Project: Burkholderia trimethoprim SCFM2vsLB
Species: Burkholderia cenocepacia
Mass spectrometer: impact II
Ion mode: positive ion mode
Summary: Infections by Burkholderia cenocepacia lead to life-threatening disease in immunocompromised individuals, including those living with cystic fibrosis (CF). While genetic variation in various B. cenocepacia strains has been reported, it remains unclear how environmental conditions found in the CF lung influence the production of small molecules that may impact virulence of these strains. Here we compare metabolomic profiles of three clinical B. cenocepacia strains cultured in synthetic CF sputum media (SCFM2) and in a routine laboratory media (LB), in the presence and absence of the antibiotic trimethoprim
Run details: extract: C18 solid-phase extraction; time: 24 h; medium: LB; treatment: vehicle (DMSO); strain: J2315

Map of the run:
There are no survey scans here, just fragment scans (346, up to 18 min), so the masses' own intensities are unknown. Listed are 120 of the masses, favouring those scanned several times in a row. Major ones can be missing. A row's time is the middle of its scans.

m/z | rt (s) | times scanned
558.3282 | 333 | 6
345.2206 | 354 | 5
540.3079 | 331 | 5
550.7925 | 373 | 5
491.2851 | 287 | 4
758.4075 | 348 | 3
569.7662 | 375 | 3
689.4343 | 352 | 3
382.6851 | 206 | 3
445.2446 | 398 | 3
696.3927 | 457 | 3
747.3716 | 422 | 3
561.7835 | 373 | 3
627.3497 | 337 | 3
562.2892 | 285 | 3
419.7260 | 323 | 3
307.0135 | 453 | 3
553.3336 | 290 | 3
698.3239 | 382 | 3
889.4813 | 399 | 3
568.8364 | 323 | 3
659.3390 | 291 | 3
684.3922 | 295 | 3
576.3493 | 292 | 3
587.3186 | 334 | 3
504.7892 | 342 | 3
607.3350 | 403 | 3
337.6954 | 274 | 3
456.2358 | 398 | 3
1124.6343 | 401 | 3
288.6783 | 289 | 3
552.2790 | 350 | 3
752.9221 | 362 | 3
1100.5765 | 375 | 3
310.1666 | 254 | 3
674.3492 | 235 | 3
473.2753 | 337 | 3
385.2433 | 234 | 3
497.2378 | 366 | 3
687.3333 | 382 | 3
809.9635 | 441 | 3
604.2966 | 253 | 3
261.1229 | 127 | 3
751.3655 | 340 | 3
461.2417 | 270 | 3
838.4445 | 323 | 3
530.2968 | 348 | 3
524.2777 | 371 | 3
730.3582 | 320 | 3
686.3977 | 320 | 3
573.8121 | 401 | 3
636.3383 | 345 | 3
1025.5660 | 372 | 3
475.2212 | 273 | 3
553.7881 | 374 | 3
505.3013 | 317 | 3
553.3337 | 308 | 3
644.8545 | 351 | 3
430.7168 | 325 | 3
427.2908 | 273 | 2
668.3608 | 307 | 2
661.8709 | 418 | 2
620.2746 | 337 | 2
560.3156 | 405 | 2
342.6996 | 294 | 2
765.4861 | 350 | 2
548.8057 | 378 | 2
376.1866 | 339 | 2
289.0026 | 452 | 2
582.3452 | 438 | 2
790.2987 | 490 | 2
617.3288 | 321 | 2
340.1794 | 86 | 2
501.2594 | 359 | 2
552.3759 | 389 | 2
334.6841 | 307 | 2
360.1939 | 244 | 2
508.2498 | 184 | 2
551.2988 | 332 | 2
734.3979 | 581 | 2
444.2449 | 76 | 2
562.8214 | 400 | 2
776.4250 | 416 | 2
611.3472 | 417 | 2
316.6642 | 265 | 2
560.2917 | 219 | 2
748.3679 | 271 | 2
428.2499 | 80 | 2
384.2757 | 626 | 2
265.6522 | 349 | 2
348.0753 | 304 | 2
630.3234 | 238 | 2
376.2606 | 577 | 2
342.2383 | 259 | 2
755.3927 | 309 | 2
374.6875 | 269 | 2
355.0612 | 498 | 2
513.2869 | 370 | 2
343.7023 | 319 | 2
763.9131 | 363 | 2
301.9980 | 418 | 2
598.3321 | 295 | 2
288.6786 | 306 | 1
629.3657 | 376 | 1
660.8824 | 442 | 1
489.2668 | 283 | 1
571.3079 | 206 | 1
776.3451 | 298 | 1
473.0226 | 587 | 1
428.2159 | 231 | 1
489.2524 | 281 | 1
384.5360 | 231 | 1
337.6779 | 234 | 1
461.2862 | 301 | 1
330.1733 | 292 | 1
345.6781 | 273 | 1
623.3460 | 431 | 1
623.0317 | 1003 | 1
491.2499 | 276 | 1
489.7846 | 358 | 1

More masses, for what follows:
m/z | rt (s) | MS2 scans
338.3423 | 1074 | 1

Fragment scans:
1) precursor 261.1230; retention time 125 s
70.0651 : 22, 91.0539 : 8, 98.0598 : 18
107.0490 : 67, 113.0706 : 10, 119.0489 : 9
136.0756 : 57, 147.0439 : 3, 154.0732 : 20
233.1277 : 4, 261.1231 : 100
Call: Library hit: cyclo(tyrosyl-prolyl); C14H16N2O3; [M+H]+; O=C1C(Cc2ccc(O)cc2)N=C(O)C2CCCN12. Class: Organic acids and derivatives / Carboxylic acids and derivatives.
Fragment ions: 261.1231: precursor; 233.1277: C13H17N2O2+; 147.0439: C9H7O2+; 136.0756: C8H10NO+ tyrosine immonium; 119.0489: C8H7O+; 113.0706: C5H9N2O+; 107.0490: C7H7O+ hydroxybenzyl; 98.0598: C5H8NO+; 91.0539: C7H7+ benzyl/tropylium; 70.0651: C4H8N+ pyrrolinium (proline/pyrrolidine immonium)

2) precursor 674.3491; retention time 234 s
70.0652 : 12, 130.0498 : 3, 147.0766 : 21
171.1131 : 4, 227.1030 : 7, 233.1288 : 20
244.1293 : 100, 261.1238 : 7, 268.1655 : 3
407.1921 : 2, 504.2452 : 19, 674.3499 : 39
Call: [M+H]+ of C32H47N7O9; a weak lead is CC(N)C(=O)NC(C(=O)N1CCCC1C(=O)NC(Cc1ccc(O)cc1)C(=O)N1CCCC1C(=O)NC(CCC(N)=O)C(=O)O)C(C)C or something close to it.
Fragment ions: 674.3499: precursor; 261.1238: C14H17N2O3+; 233.1288: C13H17N2O2+; 147.0766: C5H11N2O3+; 70.0652: C4H8N+

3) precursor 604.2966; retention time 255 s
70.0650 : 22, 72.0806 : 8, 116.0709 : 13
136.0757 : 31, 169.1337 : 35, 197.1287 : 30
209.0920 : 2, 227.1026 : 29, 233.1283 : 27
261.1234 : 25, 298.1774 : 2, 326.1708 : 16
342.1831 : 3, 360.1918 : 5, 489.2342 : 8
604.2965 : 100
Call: Likely beta-casochemotide-1, CC(C)C(NC(=O)C1CCCN1C(=O)C(N)Cc1ccc(O)cc1)C(=O)NC(CCC(=O)O)C(=O)N1CCCC1C(=O)O or a close isomer (C29H41N5O9, [M+H]+). Class: Polypeptides.
Fragment ions: 604.2965: precursor; 489.2342: C24H33N4O7+; 326.1708: C15H24N3O5+; 261.1234: C14H17N2O3+; 233.1283: C13H17N2O2+; 227.1026: C10H15N2O4+; 209.0920: C10H13N2O3+; 197.1287: C10H17N2O2+; 169.1337: C9H17N2O+; 136.0757: C8H10NO+; 116.0709: C5H10NO2+; 72.0806: C4H10N+; 70.0650: C4H8N+

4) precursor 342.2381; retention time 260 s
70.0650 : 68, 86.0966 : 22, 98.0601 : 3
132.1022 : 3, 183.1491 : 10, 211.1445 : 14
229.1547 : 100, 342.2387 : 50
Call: [M+H]+, C17H31N3O4, CCC(C)C(N)C(=O)N1CCCC1C(=O)NC(C(=O)O)C(C)CC, diprotin A [level 2] A positional isomer or stereoisomer could give the same spectrum. Belongs to Organic acids and derivatives > Carboxylic acids and derivatives.
Fragment ions: 342.2387: precursor; 229.1547: C11H21N2O3+; 211.1445: C11H19N2O2+; 183.1491: C10H19N2O+; 132.1022: C6H14NO2+; 98.0601: C5H8NO+; 86.0966: C5H12N+; 70.0650: C4H8N+

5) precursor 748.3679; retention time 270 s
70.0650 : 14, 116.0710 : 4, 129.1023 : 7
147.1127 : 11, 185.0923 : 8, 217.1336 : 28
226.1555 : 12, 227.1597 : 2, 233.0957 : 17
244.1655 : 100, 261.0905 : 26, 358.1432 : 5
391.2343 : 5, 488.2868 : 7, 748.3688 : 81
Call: Likely CSCCC(NC(=O)C(N)CCC(=O)O)C(=O)N1CCCC1C(=O)NC(Cc1ccccc1)C(=O)N1CCCC1C(=O)NC(CCCCN)C(=O)O or a close isomer (C35H53N7O9S, [M+H]+). Class: Polypeptides.
Fragment ions: 748.3688: precursor; 244.1655: C11H22N3O3+; 226.1555: C11H20N3O2+; 217.1336: C13H17N2O+; 185.0923: C8H13N2O3+; 147.1127: C6H15N2O2+; 129.1023: C6H13N2O+; 116.0710: C5H10NO2+; 70.0650: C4H8N+

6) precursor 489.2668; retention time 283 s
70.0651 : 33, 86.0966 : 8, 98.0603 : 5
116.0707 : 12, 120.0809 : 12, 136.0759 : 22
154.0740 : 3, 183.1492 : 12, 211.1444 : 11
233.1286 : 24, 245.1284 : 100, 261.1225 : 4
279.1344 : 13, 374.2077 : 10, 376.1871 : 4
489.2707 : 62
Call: [M+H]+ of C25H36N4O6; a weak lead is CC(C)CC(N)C(=O)N1CCCC1C(=O)NC(Cc1ccc(O)cc1)C(=O)N1CCCC1C(=O)O or something close to it. Class: Polypeptides.
Chance of each structure for C25H36N4O6 [M+H]+: CC(C)CC(N)C(=O)N1CCCC1C(=O)NC(Cc1ccc(O)cc1)C(=O)N1CCCC1C(=O)O, p=0.11; something else, p=0.89
Fragment ions: 489.2707: precursor; 374.2077: C20H28N3O4+; 279.1344: C14H19N2O4+; 245.1284: C14H17N2O2+; 233.1286: C13H17N2O2+; 211.1444: C11H19N2O2+; 183.1492: C10H19N2O+; 136.0759: C8H10NO+; 120.0809: C8H10N+; 116.0707: C5H10NO2+; 98.0603: C5H8NO+; 86.0966: C5H12N+; 70.0651: C4H8N+

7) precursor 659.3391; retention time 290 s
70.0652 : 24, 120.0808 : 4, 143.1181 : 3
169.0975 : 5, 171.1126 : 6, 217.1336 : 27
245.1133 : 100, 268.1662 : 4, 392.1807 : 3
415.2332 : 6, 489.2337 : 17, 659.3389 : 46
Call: Likely CC(NC(=O)C(N)C(C)C)C(=O)N1CCCC1C(=O)NC(Cc1ccccc1)C(=O)N1CCCC1C(=O)NC(CCC(=O)O)C(=O)O or a close isomer (C32H46N6O9, [M+H]+). Class: Carboxylic acids and derivatives.
Fragment ions: 659.3389: precursor; 217.1336: C13H17N2O+; 171.1126: C8H15N2O2+; 169.0975: C8H13N2O2+; 70.0652: C4H8N+

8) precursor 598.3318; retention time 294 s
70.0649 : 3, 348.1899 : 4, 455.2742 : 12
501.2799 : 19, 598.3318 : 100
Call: [M+Na]+ of C28H45N7O6; a weak lead is CC(C)CC(NC(=O)C1CCCN1C(=O)C(CC(C)C)NC(=O)C(N)Cc1cnc[nH]1)C(=O)N1CCCC1C(=O)O or something close to it. Class: Polypeptides.
Chance of each structure for C28H45N7O6 [M+Na]+: CC(C)CC(NC(=O)C1CCCN1C(=O)C(CC(C)C)NC(=O)C(N)Cc1cnc[nH]1)C(=O)N1CCCC1C(=O)O, p=0.13; something else, p=0.87
Fragment ions: 598.3318: precursor; 70.0649: C4H8N+

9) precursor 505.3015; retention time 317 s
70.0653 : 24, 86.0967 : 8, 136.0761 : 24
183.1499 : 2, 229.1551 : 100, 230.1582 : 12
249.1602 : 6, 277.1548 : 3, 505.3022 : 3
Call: [M+H]+ of C26H40N4O6; a weak lead is CCC(C)C(NC(=O)C1CCCN1C(=O)C(NC(=O)C(N)Cc1ccc(O)cc1)C(C)CC)C(=O)O or something close to it.
Fragment ions: 505.3022: precursor; 249.1602: C14H21N2O2+; 229.1551: C11H21N2O3+; 136.0761: C8H10NO+; 86.0967: C5H12N+; 70.0653: C4H8N+

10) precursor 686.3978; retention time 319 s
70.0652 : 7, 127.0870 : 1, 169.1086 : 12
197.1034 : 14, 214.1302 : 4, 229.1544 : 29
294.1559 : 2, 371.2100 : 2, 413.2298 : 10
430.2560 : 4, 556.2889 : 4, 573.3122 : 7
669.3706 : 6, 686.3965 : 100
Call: [M+H]+ of C33H51N9O7; a weak lead is CCC(C)C(NC(=O)C1CCCN1C(=O)C(Cc1ccccc1)NC(=O)C1CCCN1C(=O)CNC(=O)C(N)CCCNC(=N)N)C(=O)O or something close to it. Class: Polypeptides.
Fragment ions: 686.3965: precursor; 669.3706: C33H49N8O7+; 214.1302: C8H16N5O2+; 169.1086: C7H13N4O+; 127.0870: C6H11N2O+; 70.0652: C4H8N+

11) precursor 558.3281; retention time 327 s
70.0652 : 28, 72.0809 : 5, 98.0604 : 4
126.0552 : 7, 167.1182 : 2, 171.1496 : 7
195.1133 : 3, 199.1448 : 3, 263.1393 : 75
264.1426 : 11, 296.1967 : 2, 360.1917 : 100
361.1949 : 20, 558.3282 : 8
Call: Likely CC(C)C(N)C(=O)NC(C(=O)N1CCCC1C(=O)N1CCCC1C(=O)NC(Cc1ccccc1)C(=O)O)C(C)C or a close isomer (C29H43N5O6, [M+H]+). Class: Polypeptides.
Fragment ions: 558.3282: precursor; 263.1393: C14H19N2O3+; 171.1496: C9H19N2O+; 126.0552: C6H8NO2+; 98.0604: C5H8NO+; 72.0809: C4H10N+; 70.0652: C4H8N+

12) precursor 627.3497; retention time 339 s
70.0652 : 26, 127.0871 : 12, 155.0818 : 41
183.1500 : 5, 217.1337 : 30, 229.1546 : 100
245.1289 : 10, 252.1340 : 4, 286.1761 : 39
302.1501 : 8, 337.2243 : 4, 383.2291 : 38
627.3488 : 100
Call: Likely Isoleucine, L-prolyl-phenylalanyl-prolylglycyl-prolyl-, CCC(C)C(NC(=O)C1CCCN1C(=O)CNC(=O)C1CCCN1C(=O)C(Cc1ccccc1)NC(=O)C1CCCN1)C(=O)O or a close isomer (C32H46N6O7, [M+H]+). Class: Polypeptides.
Fragment ions: 627.3488: precursor; 286.1761: C13H24N3O4+; 252.1340: C12H18N3O3+; 245.1289: C14H17N2O2+; 229.1546: C11H21N2O3+; 217.1337: C13H17N2O+; 183.1500: C10H19N2O+; 155.0818: C7H11N2O2+; 127.0871: C6H11N2O+; 70.0652: C4H8N+

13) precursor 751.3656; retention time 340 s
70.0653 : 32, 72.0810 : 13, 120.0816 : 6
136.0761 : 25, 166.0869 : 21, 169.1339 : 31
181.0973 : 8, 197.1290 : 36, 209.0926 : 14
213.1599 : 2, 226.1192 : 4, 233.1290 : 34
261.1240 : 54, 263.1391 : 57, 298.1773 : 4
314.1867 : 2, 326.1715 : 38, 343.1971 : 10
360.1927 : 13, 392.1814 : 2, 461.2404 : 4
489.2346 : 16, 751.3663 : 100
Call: Likely CC(C)C(NC(=O)C1CCCN1C(=O)C(N)Cc1ccc(O)cc1)C(=O)NC(CCC(=O)O)C(=O)N1CCCC1C(=O)NC(Cc1ccccc1)C(=O)O or a close isomer (C38H50N6O10, [M+H]+).
Fragment ions: 751.3663: precursor; 263.1391: C14H19N2O3+; 261.1240: C14H17N2O3+; 233.1290: C13H17N2O2+; 226.1192: C10H16N3O3+; 209.0926: C10H13N2O3+; 197.1290: C10H17N2O2+; 181.0973: C9H13N2O2+; 169.1339: C9H17N2O+; 166.0869: C9H12NO2+; 136.0761: C8H10NO+; 120.0816: C8H10N+; 72.0810: C4H10N+; 70.0653: C4H8N+

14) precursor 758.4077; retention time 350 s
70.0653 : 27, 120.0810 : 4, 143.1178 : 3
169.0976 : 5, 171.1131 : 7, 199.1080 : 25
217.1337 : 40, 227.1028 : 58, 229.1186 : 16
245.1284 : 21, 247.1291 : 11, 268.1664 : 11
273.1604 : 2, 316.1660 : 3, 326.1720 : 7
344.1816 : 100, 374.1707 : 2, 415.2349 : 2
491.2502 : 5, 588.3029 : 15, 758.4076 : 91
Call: Ion C37H56N7O10+, likely [M+H]+ of C37H55N7O10; structure open.
Chance of each structure for C37H55N7O10 [M+H]+: CC(NC(=O)C(N)C(C)C)C(=O)N1CCCC1C(=O)NC(Cc1ccccc1)C(=O)N1CCCC1C(=O)NC(CCC(=O)O)C(=O)NC(C(=O)O)C(C)C (in silico), p=0.15; something else, p=0.85
Fragment ions: 758.4076: precursor; 245.1284: C14H17N2O2+; 217.1337: C13H17N2O+; 199.1080: C9H15N2O3+; 171.1131: C8H15N2O2+; 169.0976: C8H13N2O2+; 70.0653: C4H8N+

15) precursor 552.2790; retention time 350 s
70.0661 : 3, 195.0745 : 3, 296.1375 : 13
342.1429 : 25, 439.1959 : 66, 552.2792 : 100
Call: [M+Na]+ of C27H39N5O6; a weak lead is CC(C)CC(NC(=O)C1CCCN1C(=O)C(Cc1ccccc1)NC(=O)C1CCCN1C(=O)CN)C(=O)O or something close to it. Class: Polypeptides.

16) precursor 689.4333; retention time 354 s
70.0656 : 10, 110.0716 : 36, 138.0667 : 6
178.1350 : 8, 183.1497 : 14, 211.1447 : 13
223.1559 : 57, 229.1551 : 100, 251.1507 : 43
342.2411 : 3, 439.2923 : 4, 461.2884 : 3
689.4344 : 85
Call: [M+H]+ of C34H56N8O7; a weak lead is CC(C)CC(NC(=O)C1CCCN1C(=O)C(CC(C)C)NC(=O)C1CCCN1C(=O)C(CC(C)C)NC(=O)C(N)Cc1cnc[nH]1)C(=O)O or something close to it.
Chance of each structure for C34H56N8O7 [M+H]+: CC(C)CC(NC(=O)C1CCCN1C(=O)C(CC(C)C)NC(=O)C1CCCN1C(=O)C(CC(C)C)NC(=O)C(N)Cc1cnc[nH]1)C(=O)O, p=0.31; CC(C)CC(N)C(=O)NC(Cc1cnc[nH]1)C(=O)NC(CC(C)C)C(=O)N1CCCC1C(=O)NC(CC(C)C)C(=O)N1CCCC1C(=O)O, p=0.04; something else, p=0.65
Fragment ions: 689.4344: precursor; 229.1551: C11H21N2O3+; 211.1447: C11H19N2O2+; 183.1497: C10H19N2O+; 138.0667: C6H8N3O+; 110.0716: C5H8N3+; 70.0656: C4H8N+

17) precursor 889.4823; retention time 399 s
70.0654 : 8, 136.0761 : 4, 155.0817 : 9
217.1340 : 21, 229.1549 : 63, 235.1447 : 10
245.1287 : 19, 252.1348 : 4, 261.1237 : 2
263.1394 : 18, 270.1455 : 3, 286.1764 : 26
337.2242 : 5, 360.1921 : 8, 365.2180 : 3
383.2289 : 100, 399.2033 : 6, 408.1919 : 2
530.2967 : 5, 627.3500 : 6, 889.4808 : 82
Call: [M+H]+ of C46H64N8O10; a weak lead is CCC(C)C(NC(=O)C1CCCN1C(=O)CNC(=O)C1CCCN1C(=O)C(Cc1ccccc1)NC(=O)C1CCCN1C(=O)C(Cc1ccc(O)cc1)NC(=O)C(N)C(C)C)C(=O)O or something close to it. Class: Carboxylic acids and derivatives.
Chance of each structure for C46H64N8O10 [M+H]+: CCC(C)C(NC(=O)C1CCCN1C(=O)CNC(=O)C1CCCN1C(=O)C(Cc1ccccc1)NC(=O)C1CCCN1C(=O)C(Cc1ccc(O)cc1)NC(=O)C(N)C(C)C)C(=O)O, p=0.37; CCC(C)C(NC(=O)C1CCCN1C(=O)CNC(=O)C1CCCN1C(=O)C(Cc1ccccc1)NC(=O)C1CCCN1C(=O)C(NC(=O)C(N)Cc1ccc(O)cc1)C(C)C)C(=O)O (in silico), p=0.03; something else, p=0.60
Fragment ions: 889.4808: precursor; 263.1394: C14H19N2O3+; 235.1447: C13H19N2O2+; 229.1549: C11H21N2O3+; 217.1340: C13H17N2O+; 155.0817: C7H11N2O2+; 70.0654: C4H8N+

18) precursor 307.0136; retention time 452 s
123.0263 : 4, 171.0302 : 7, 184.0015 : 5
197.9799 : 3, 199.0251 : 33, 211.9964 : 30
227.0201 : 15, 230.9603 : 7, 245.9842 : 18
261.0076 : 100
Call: [M+H]+ of C11H14O4S3; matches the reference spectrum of Oc1c(SC)c(CC(=O)O)c(O)c(SC)c1SC.
Fragment ions: 261.0076: C10H13O2S3+; 230.9603: C8H7O2S3+; 199.0251: C9H11OS2+; 171.0302: C8H11S2+

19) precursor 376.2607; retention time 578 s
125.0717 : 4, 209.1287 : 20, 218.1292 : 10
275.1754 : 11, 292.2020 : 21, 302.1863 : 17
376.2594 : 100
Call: [M+H]+ of C21H33N3O3; best candidate, uncertain: CC(C)(C)C(=O)Nc1cc(NC(=O)C(C)(C)C)cc(NC(=O)C(C)(C)C)c1. Class: Benzene and substituted derivatives.
Chance of each structure for C21H33N3O3 [M+H]+: CC(C)(C)C(=O)Nc1cc(NC(=O)C(C)(C)C)cc(NC(=O)C(C)(C)C)c1, p=0.68; something else, p=0.32
Fragment ions: 376.2594: precursor; 302.1863: C17H24N3O2+; 292.2020: C16H26N3O2+; 275.1754: C16H23N2O2+; 218.1292: C12H16N3O+; 209.1287: C11H17N2O2+; 125.0717: C6H9N2O+

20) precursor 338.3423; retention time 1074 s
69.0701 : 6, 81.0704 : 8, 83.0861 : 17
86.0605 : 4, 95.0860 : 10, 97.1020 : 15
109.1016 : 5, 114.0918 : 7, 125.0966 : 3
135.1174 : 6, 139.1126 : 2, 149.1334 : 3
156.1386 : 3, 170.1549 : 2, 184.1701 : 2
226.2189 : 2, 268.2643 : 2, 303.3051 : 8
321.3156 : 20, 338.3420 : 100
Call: Tentative: FA 22:1 amide (C22H43NO, [M+H]+). Compound class: fatty acid amide.
Fragment ions: 338.3420: precursor; 321.3156: C22H41O+; 303.3051: C22H39+; 149.1334: C11H17+; 135.1174: C10H15+; 114.0918: C6H12NO+; 109.1016: C8H13+; 97.1020: C7H13+; 95.0860: C7H11+; 83.0861: C6H11+; 81.0704: C6H9+; 69.0701: C5H9+

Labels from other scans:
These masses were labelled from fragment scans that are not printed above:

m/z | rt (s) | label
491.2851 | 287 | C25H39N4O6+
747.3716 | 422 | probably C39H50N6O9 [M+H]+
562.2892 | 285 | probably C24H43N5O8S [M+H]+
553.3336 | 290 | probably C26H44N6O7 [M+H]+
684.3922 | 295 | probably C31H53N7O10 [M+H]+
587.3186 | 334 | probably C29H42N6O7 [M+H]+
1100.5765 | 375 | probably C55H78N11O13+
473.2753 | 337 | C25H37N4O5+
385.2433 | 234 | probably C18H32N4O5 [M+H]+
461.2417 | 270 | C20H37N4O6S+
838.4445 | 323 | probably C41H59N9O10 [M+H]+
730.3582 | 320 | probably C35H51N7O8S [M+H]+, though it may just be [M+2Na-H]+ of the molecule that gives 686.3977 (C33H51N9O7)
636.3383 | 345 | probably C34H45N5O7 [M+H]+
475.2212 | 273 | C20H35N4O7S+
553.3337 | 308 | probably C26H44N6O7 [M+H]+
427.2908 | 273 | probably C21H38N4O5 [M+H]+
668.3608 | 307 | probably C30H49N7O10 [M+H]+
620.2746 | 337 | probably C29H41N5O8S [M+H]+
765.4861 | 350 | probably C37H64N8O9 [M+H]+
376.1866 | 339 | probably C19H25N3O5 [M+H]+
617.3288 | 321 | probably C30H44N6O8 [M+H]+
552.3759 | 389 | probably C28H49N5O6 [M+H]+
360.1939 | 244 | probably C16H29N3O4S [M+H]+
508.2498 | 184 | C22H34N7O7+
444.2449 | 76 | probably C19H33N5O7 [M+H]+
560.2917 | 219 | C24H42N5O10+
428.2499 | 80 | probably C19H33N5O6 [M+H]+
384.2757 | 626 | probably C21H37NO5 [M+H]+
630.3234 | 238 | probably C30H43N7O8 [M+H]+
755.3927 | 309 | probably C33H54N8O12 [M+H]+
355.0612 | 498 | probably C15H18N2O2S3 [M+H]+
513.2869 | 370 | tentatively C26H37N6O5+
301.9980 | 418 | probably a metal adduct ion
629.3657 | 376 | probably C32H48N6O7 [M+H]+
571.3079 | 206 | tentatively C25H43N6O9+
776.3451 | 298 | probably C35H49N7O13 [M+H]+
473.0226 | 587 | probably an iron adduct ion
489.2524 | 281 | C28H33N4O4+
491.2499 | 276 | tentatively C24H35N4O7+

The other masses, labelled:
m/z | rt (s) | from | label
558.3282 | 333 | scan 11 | likely CC(C)C(N)C(=O)NC(C(=O)N1CCCC1C(=O)N1CCCC1C(=O)NC(Cc1ccccc1)C(=O)O)C(C)C or an isomer, C29H43N5O6 [M+H]+
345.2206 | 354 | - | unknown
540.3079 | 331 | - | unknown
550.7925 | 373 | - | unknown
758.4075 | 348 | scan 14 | probably C37H55N7O10 [M+H]+
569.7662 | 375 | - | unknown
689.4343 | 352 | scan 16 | tentatively CC(C)CC(NC(=O)C1CCCN1C(=O)C(CC(C)C)NC(=O)C1CCCN1C(=O)C(CC(C)C)NC(=O)C(N)Cc1cnc[nH]1)C(=O)O or an isomer, C34H56N8O7 [M+H]+
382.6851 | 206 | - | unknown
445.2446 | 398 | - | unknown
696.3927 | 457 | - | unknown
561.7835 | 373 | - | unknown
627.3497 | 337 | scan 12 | likely Isoleucine, L-prolyl-phenylalanyl-prolylglycyl-prolyl- or an isomer, C32H46N6O7 [M+H]+
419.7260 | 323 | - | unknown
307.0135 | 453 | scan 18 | putatively CSc1c(O)c(SC)c(SC)c(O)c1CC(=O)O, C11H14O4S3 [M+H]+
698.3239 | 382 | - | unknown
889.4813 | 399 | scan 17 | tentatively CCC(C)C(NC(=O)C1CCCN1C(=O)CNC(=O)C1CCCN1C(=O)C(Cc1ccccc1)NC(=O)C1CCCN1C(=O)C(Cc1ccc(O)cc1)NC(=O)C(N)C(C)C)C(=O)O or an isomer, C46H64N8O10 [M+H]+
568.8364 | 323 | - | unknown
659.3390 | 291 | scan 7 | likely CC(NC(=O)C(N)C(C)C)C(=O)N1CCCC1C(=O)NC(Cc1ccccc1)C(=O)N1CCCC1C(=O)NC(CCC(=O)O)C(=O)O or an isomer, C32H46N6O9 [M+H]+
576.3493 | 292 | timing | probably [M+H]+ of the molecule that gives 598.3321 (C28H45N7O6)
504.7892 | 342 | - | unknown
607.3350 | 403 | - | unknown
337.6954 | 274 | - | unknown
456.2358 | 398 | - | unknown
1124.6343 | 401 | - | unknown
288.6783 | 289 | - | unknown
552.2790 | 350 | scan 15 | tentatively CC(C)CC(NC(=O)C1CCCN1C(=O)C(Cc1ccccc1)NC(=O)C1CCCN1C(=O)CN)C(=O)O or an isomer, C27H39N5O6 [M+Na]+
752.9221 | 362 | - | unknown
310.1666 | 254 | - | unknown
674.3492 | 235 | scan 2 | tentatively CC(N)C(=O)NC(C(=O)N1CCCC1C(=O)NC(Cc1ccc(O)cc1)C(=O)N1CCCC1C(=O)NC(CCC(N)=O)C(=O)O)C(C)C or an isomer, C32H47N7O9 [M+H]+
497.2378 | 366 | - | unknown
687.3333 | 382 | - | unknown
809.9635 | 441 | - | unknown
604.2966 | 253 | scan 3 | likely beta-casochemotide-1 or an isomer, C29H41N5O9 [M+H]+
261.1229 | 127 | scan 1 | putatively cyclo(tyrosyl-prolyl), C14H16N2O3 [M+H]+
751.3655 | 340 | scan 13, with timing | likely CC(C)C(NC(=O)C1CCCN1C(=O)C(N)Cc1ccc(O)cc1)C(=O)NC(CCC(=O)O)C(=O)N1CCCC1C(=O)NC(Cc1ccccc1)C(=O)O or an isomer, C38H50N6O10 [M+H]+, though it may just be [2M+H]+ of the molecule that gives 376.1866 (C19H25N3O5)
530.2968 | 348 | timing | probably [M+H]+ of the molecule that gives 552.2790 (C27H39N5O6)
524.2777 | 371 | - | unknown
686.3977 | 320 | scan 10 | tentatively CCC(C)C(NC(=O)C1CCCN1C(=O)C(Cc1ccccc1)NC(=O)C1CCCN1C(=O)CNC(=O)C(N)CCCNC(=N)N)C(=O)O or an isomer, C33H51N9O7 [M+H]+
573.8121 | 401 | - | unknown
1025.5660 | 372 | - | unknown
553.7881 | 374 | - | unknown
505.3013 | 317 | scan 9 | tentatively CCC(C)C(NC(=O)C1CCCN1C(=O)C(NC(=O)C(N)Cc1ccc(O)cc1)C(C)CC)C(=O)O or an isomer, C26H40N4O6 [M+H]+
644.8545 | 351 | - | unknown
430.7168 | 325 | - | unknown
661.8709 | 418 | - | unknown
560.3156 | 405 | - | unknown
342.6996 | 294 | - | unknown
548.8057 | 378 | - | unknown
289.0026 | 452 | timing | probably [M+H-H2O]+ of the molecule that gives 307.0135 (putatively CSc1c(O)c(SC)c(SC)c(O)c1CC(=O)O)
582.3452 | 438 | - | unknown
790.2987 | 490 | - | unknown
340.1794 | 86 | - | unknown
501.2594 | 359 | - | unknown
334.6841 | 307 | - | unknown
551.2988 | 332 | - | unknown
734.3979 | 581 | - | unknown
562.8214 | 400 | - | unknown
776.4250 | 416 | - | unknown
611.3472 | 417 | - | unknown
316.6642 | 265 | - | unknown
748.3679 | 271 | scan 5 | likely CSCCC(NC(=O)C(N)CCC(=O)O)C(=O)N1CCCC1C(=O)NC(Cc1ccccc1)C(=O)N1CCCC1C(=O)NC(CCCCN)C(=O)O or an isomer, C35H53N7O9S [M+H]+
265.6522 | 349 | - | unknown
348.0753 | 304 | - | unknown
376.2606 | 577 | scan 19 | tentatively CC(C)(C)C(=O)Nc1cc(NC(=O)C(C)(C)C)cc(NC(=O)C(C)(C)C)c1, C21H33N3O3 [M+H]+, usually a lab contaminant
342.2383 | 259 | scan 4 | putatively diprotin A or an isomer, C17H31N3O4 [M+H]+
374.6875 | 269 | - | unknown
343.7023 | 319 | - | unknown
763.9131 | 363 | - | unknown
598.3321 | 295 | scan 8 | tentatively CC(C)CC(NC(=O)C1CCCN1C(=O)C(CC(C)C)NC(=O)C(N)Cc1cnc[nH]1)C(=O)N1CCCC1C(=O)O or an isomer, C28H45N7O6 [M+Na]+
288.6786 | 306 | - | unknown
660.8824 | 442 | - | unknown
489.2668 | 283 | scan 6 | tentatively CC(C)CC(N)C(=O)N1CCCC1C(=O)NC(Cc1ccc(O)cc1)C(=O)N1CCCC1C(=O)O or an isomer, C25H36N4O6 [M+H]+
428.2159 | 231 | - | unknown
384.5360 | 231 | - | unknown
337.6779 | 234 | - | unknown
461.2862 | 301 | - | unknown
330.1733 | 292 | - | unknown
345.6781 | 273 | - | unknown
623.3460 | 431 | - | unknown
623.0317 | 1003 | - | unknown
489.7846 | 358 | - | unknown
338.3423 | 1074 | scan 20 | tentatively FA 22:1 amide or an isomer, C22H43NO [M+H]+, usually a lab contaminant

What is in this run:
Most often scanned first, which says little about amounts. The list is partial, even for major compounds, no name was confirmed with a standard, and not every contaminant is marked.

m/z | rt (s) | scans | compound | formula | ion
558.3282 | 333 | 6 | likely CC(C)C(N)C(=O)NC(C(=O)N1CCCC1C(=O)N1CCCC1C(=O)NC(Cc1ccccc1)C(=O)O)C(C)C or an isomer | C29H43N5O6 | [M+H]+
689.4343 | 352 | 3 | tentatively CC(C)CC(NC(=O)C1CCCN1C(=O)C(CC(C)C)NC(=O)C1CCCN1C(=O)C(CC(C)C)NC(=O)C(N)Cc1cnc[nH]1)C(=O)O or an isomer | C34H56N8O7 | [M+H]+
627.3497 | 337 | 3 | likely Isoleucine, L-prolyl-phenylalanyl-prolylglycyl-prolyl- or an isomer | C32H46N6O7 | [M+H]+
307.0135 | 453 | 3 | putatively CSc1c(O)c(SC)c(SC)c(O)c1CC(=O)O | C11H14O4S3 | [M+H]+
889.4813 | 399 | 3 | tentatively CCC(C)C(NC(=O)C1CCCN1C(=O)CNC(=O)C1CCCN1C(=O)C(Cc1ccccc1)NC(=O)C1CCCN1C(=O)C(Cc1ccc(O)cc1)NC(=O)C(N)C(C)C)C(=O)O or an isomer | C46H64N8O10 | [M+H]+
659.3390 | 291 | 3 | likely CC(NC(=O)C(N)C(C)C)C(=O)N1CCCC1C(=O)NC(Cc1ccccc1)C(=O)N1CCCC1C(=O)NC(CCC(=O)O)C(=O)O or an isomer | C32H46N6O9 | [M+H]+
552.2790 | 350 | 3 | tentatively CC(C)CC(NC(=O)C1CCCN1C(=O)C(Cc1ccccc1)NC(=O)C1CCCN1C(=O)CN)C(=O)O or an isomer | C27H39N5O6 | [M+Na]+
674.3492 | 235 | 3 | tentatively CC(N)C(=O)NC(C(=O)N1CCCC1C(=O)NC(Cc1ccc(O)cc1)C(=O)N1CCCC1C(=O)NC(CCC(N)=O)C(=O)O)C(C)C or an isomer | C32H47N7O9 | [M+H]+
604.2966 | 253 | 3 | likely beta-casochemotide-1 or an isomer | C29H41N5O9 | [M+H]+
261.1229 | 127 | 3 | putatively cyclo(tyrosyl-prolyl) | C14H16N2O3 | [M+H]+
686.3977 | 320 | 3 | tentatively CCC(C)C(NC(=O)C1CCCN1C(=O)C(Cc1ccccc1)NC(=O)C1CCCN1C(=O)CNC(=O)C(N)CCCNC(=N)N)C(=O)O or an isomer | C33H51N9O7 | [M+H]+
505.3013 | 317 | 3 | tentatively CCC(C)C(NC(=O)C1CCCN1C(=O)C(NC(=O)C(N)Cc1ccc(O)cc1)C(C)CC)C(=O)O or an isomer | C26H40N4O6 | [M+H]+
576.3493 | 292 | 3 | tentatively CC(C)CC(NC(=O)C1CCCN1C(=O)C(CC(C)C)NC(=O)C(N)Cc1cnc[nH]1)C(=O)N1CCCC1C(=O)O or an isomer | C28H45N7O6 | probably [M+H]+
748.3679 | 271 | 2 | likely CSCCC(NC(=O)C(N)CCC(=O)O)C(=O)N1CCCC1C(=O)NC(Cc1ccccc1)C(=O)N1CCCC1C(=O)NC(CCCCN)C(=O)O or an isomer | C35H53N7O9S | [M+H]+
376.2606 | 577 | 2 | tentatively CC(C)(C)C(=O)Nc1cc(NC(=O)C(C)(C)C)cc(NC(=O)C(C)(C)C)c1, usually a lab contaminant | C21H33N3O3 | [M+H]+
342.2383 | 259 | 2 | putatively diprotin A or an isomer | C17H31N3O4 | [M+H]+
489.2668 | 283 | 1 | tentatively CC(C)CC(N)C(=O)N1CCCC1C(=O)NC(Cc1ccc(O)cc1)C(=O)N1CCCC1C(=O)O or an isomer | C25H36N4O6 | [M+H]+
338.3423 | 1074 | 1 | tentatively FA 22:1 amide or an isomer, usually a lab contaminant | C22H43NO | [M+H]+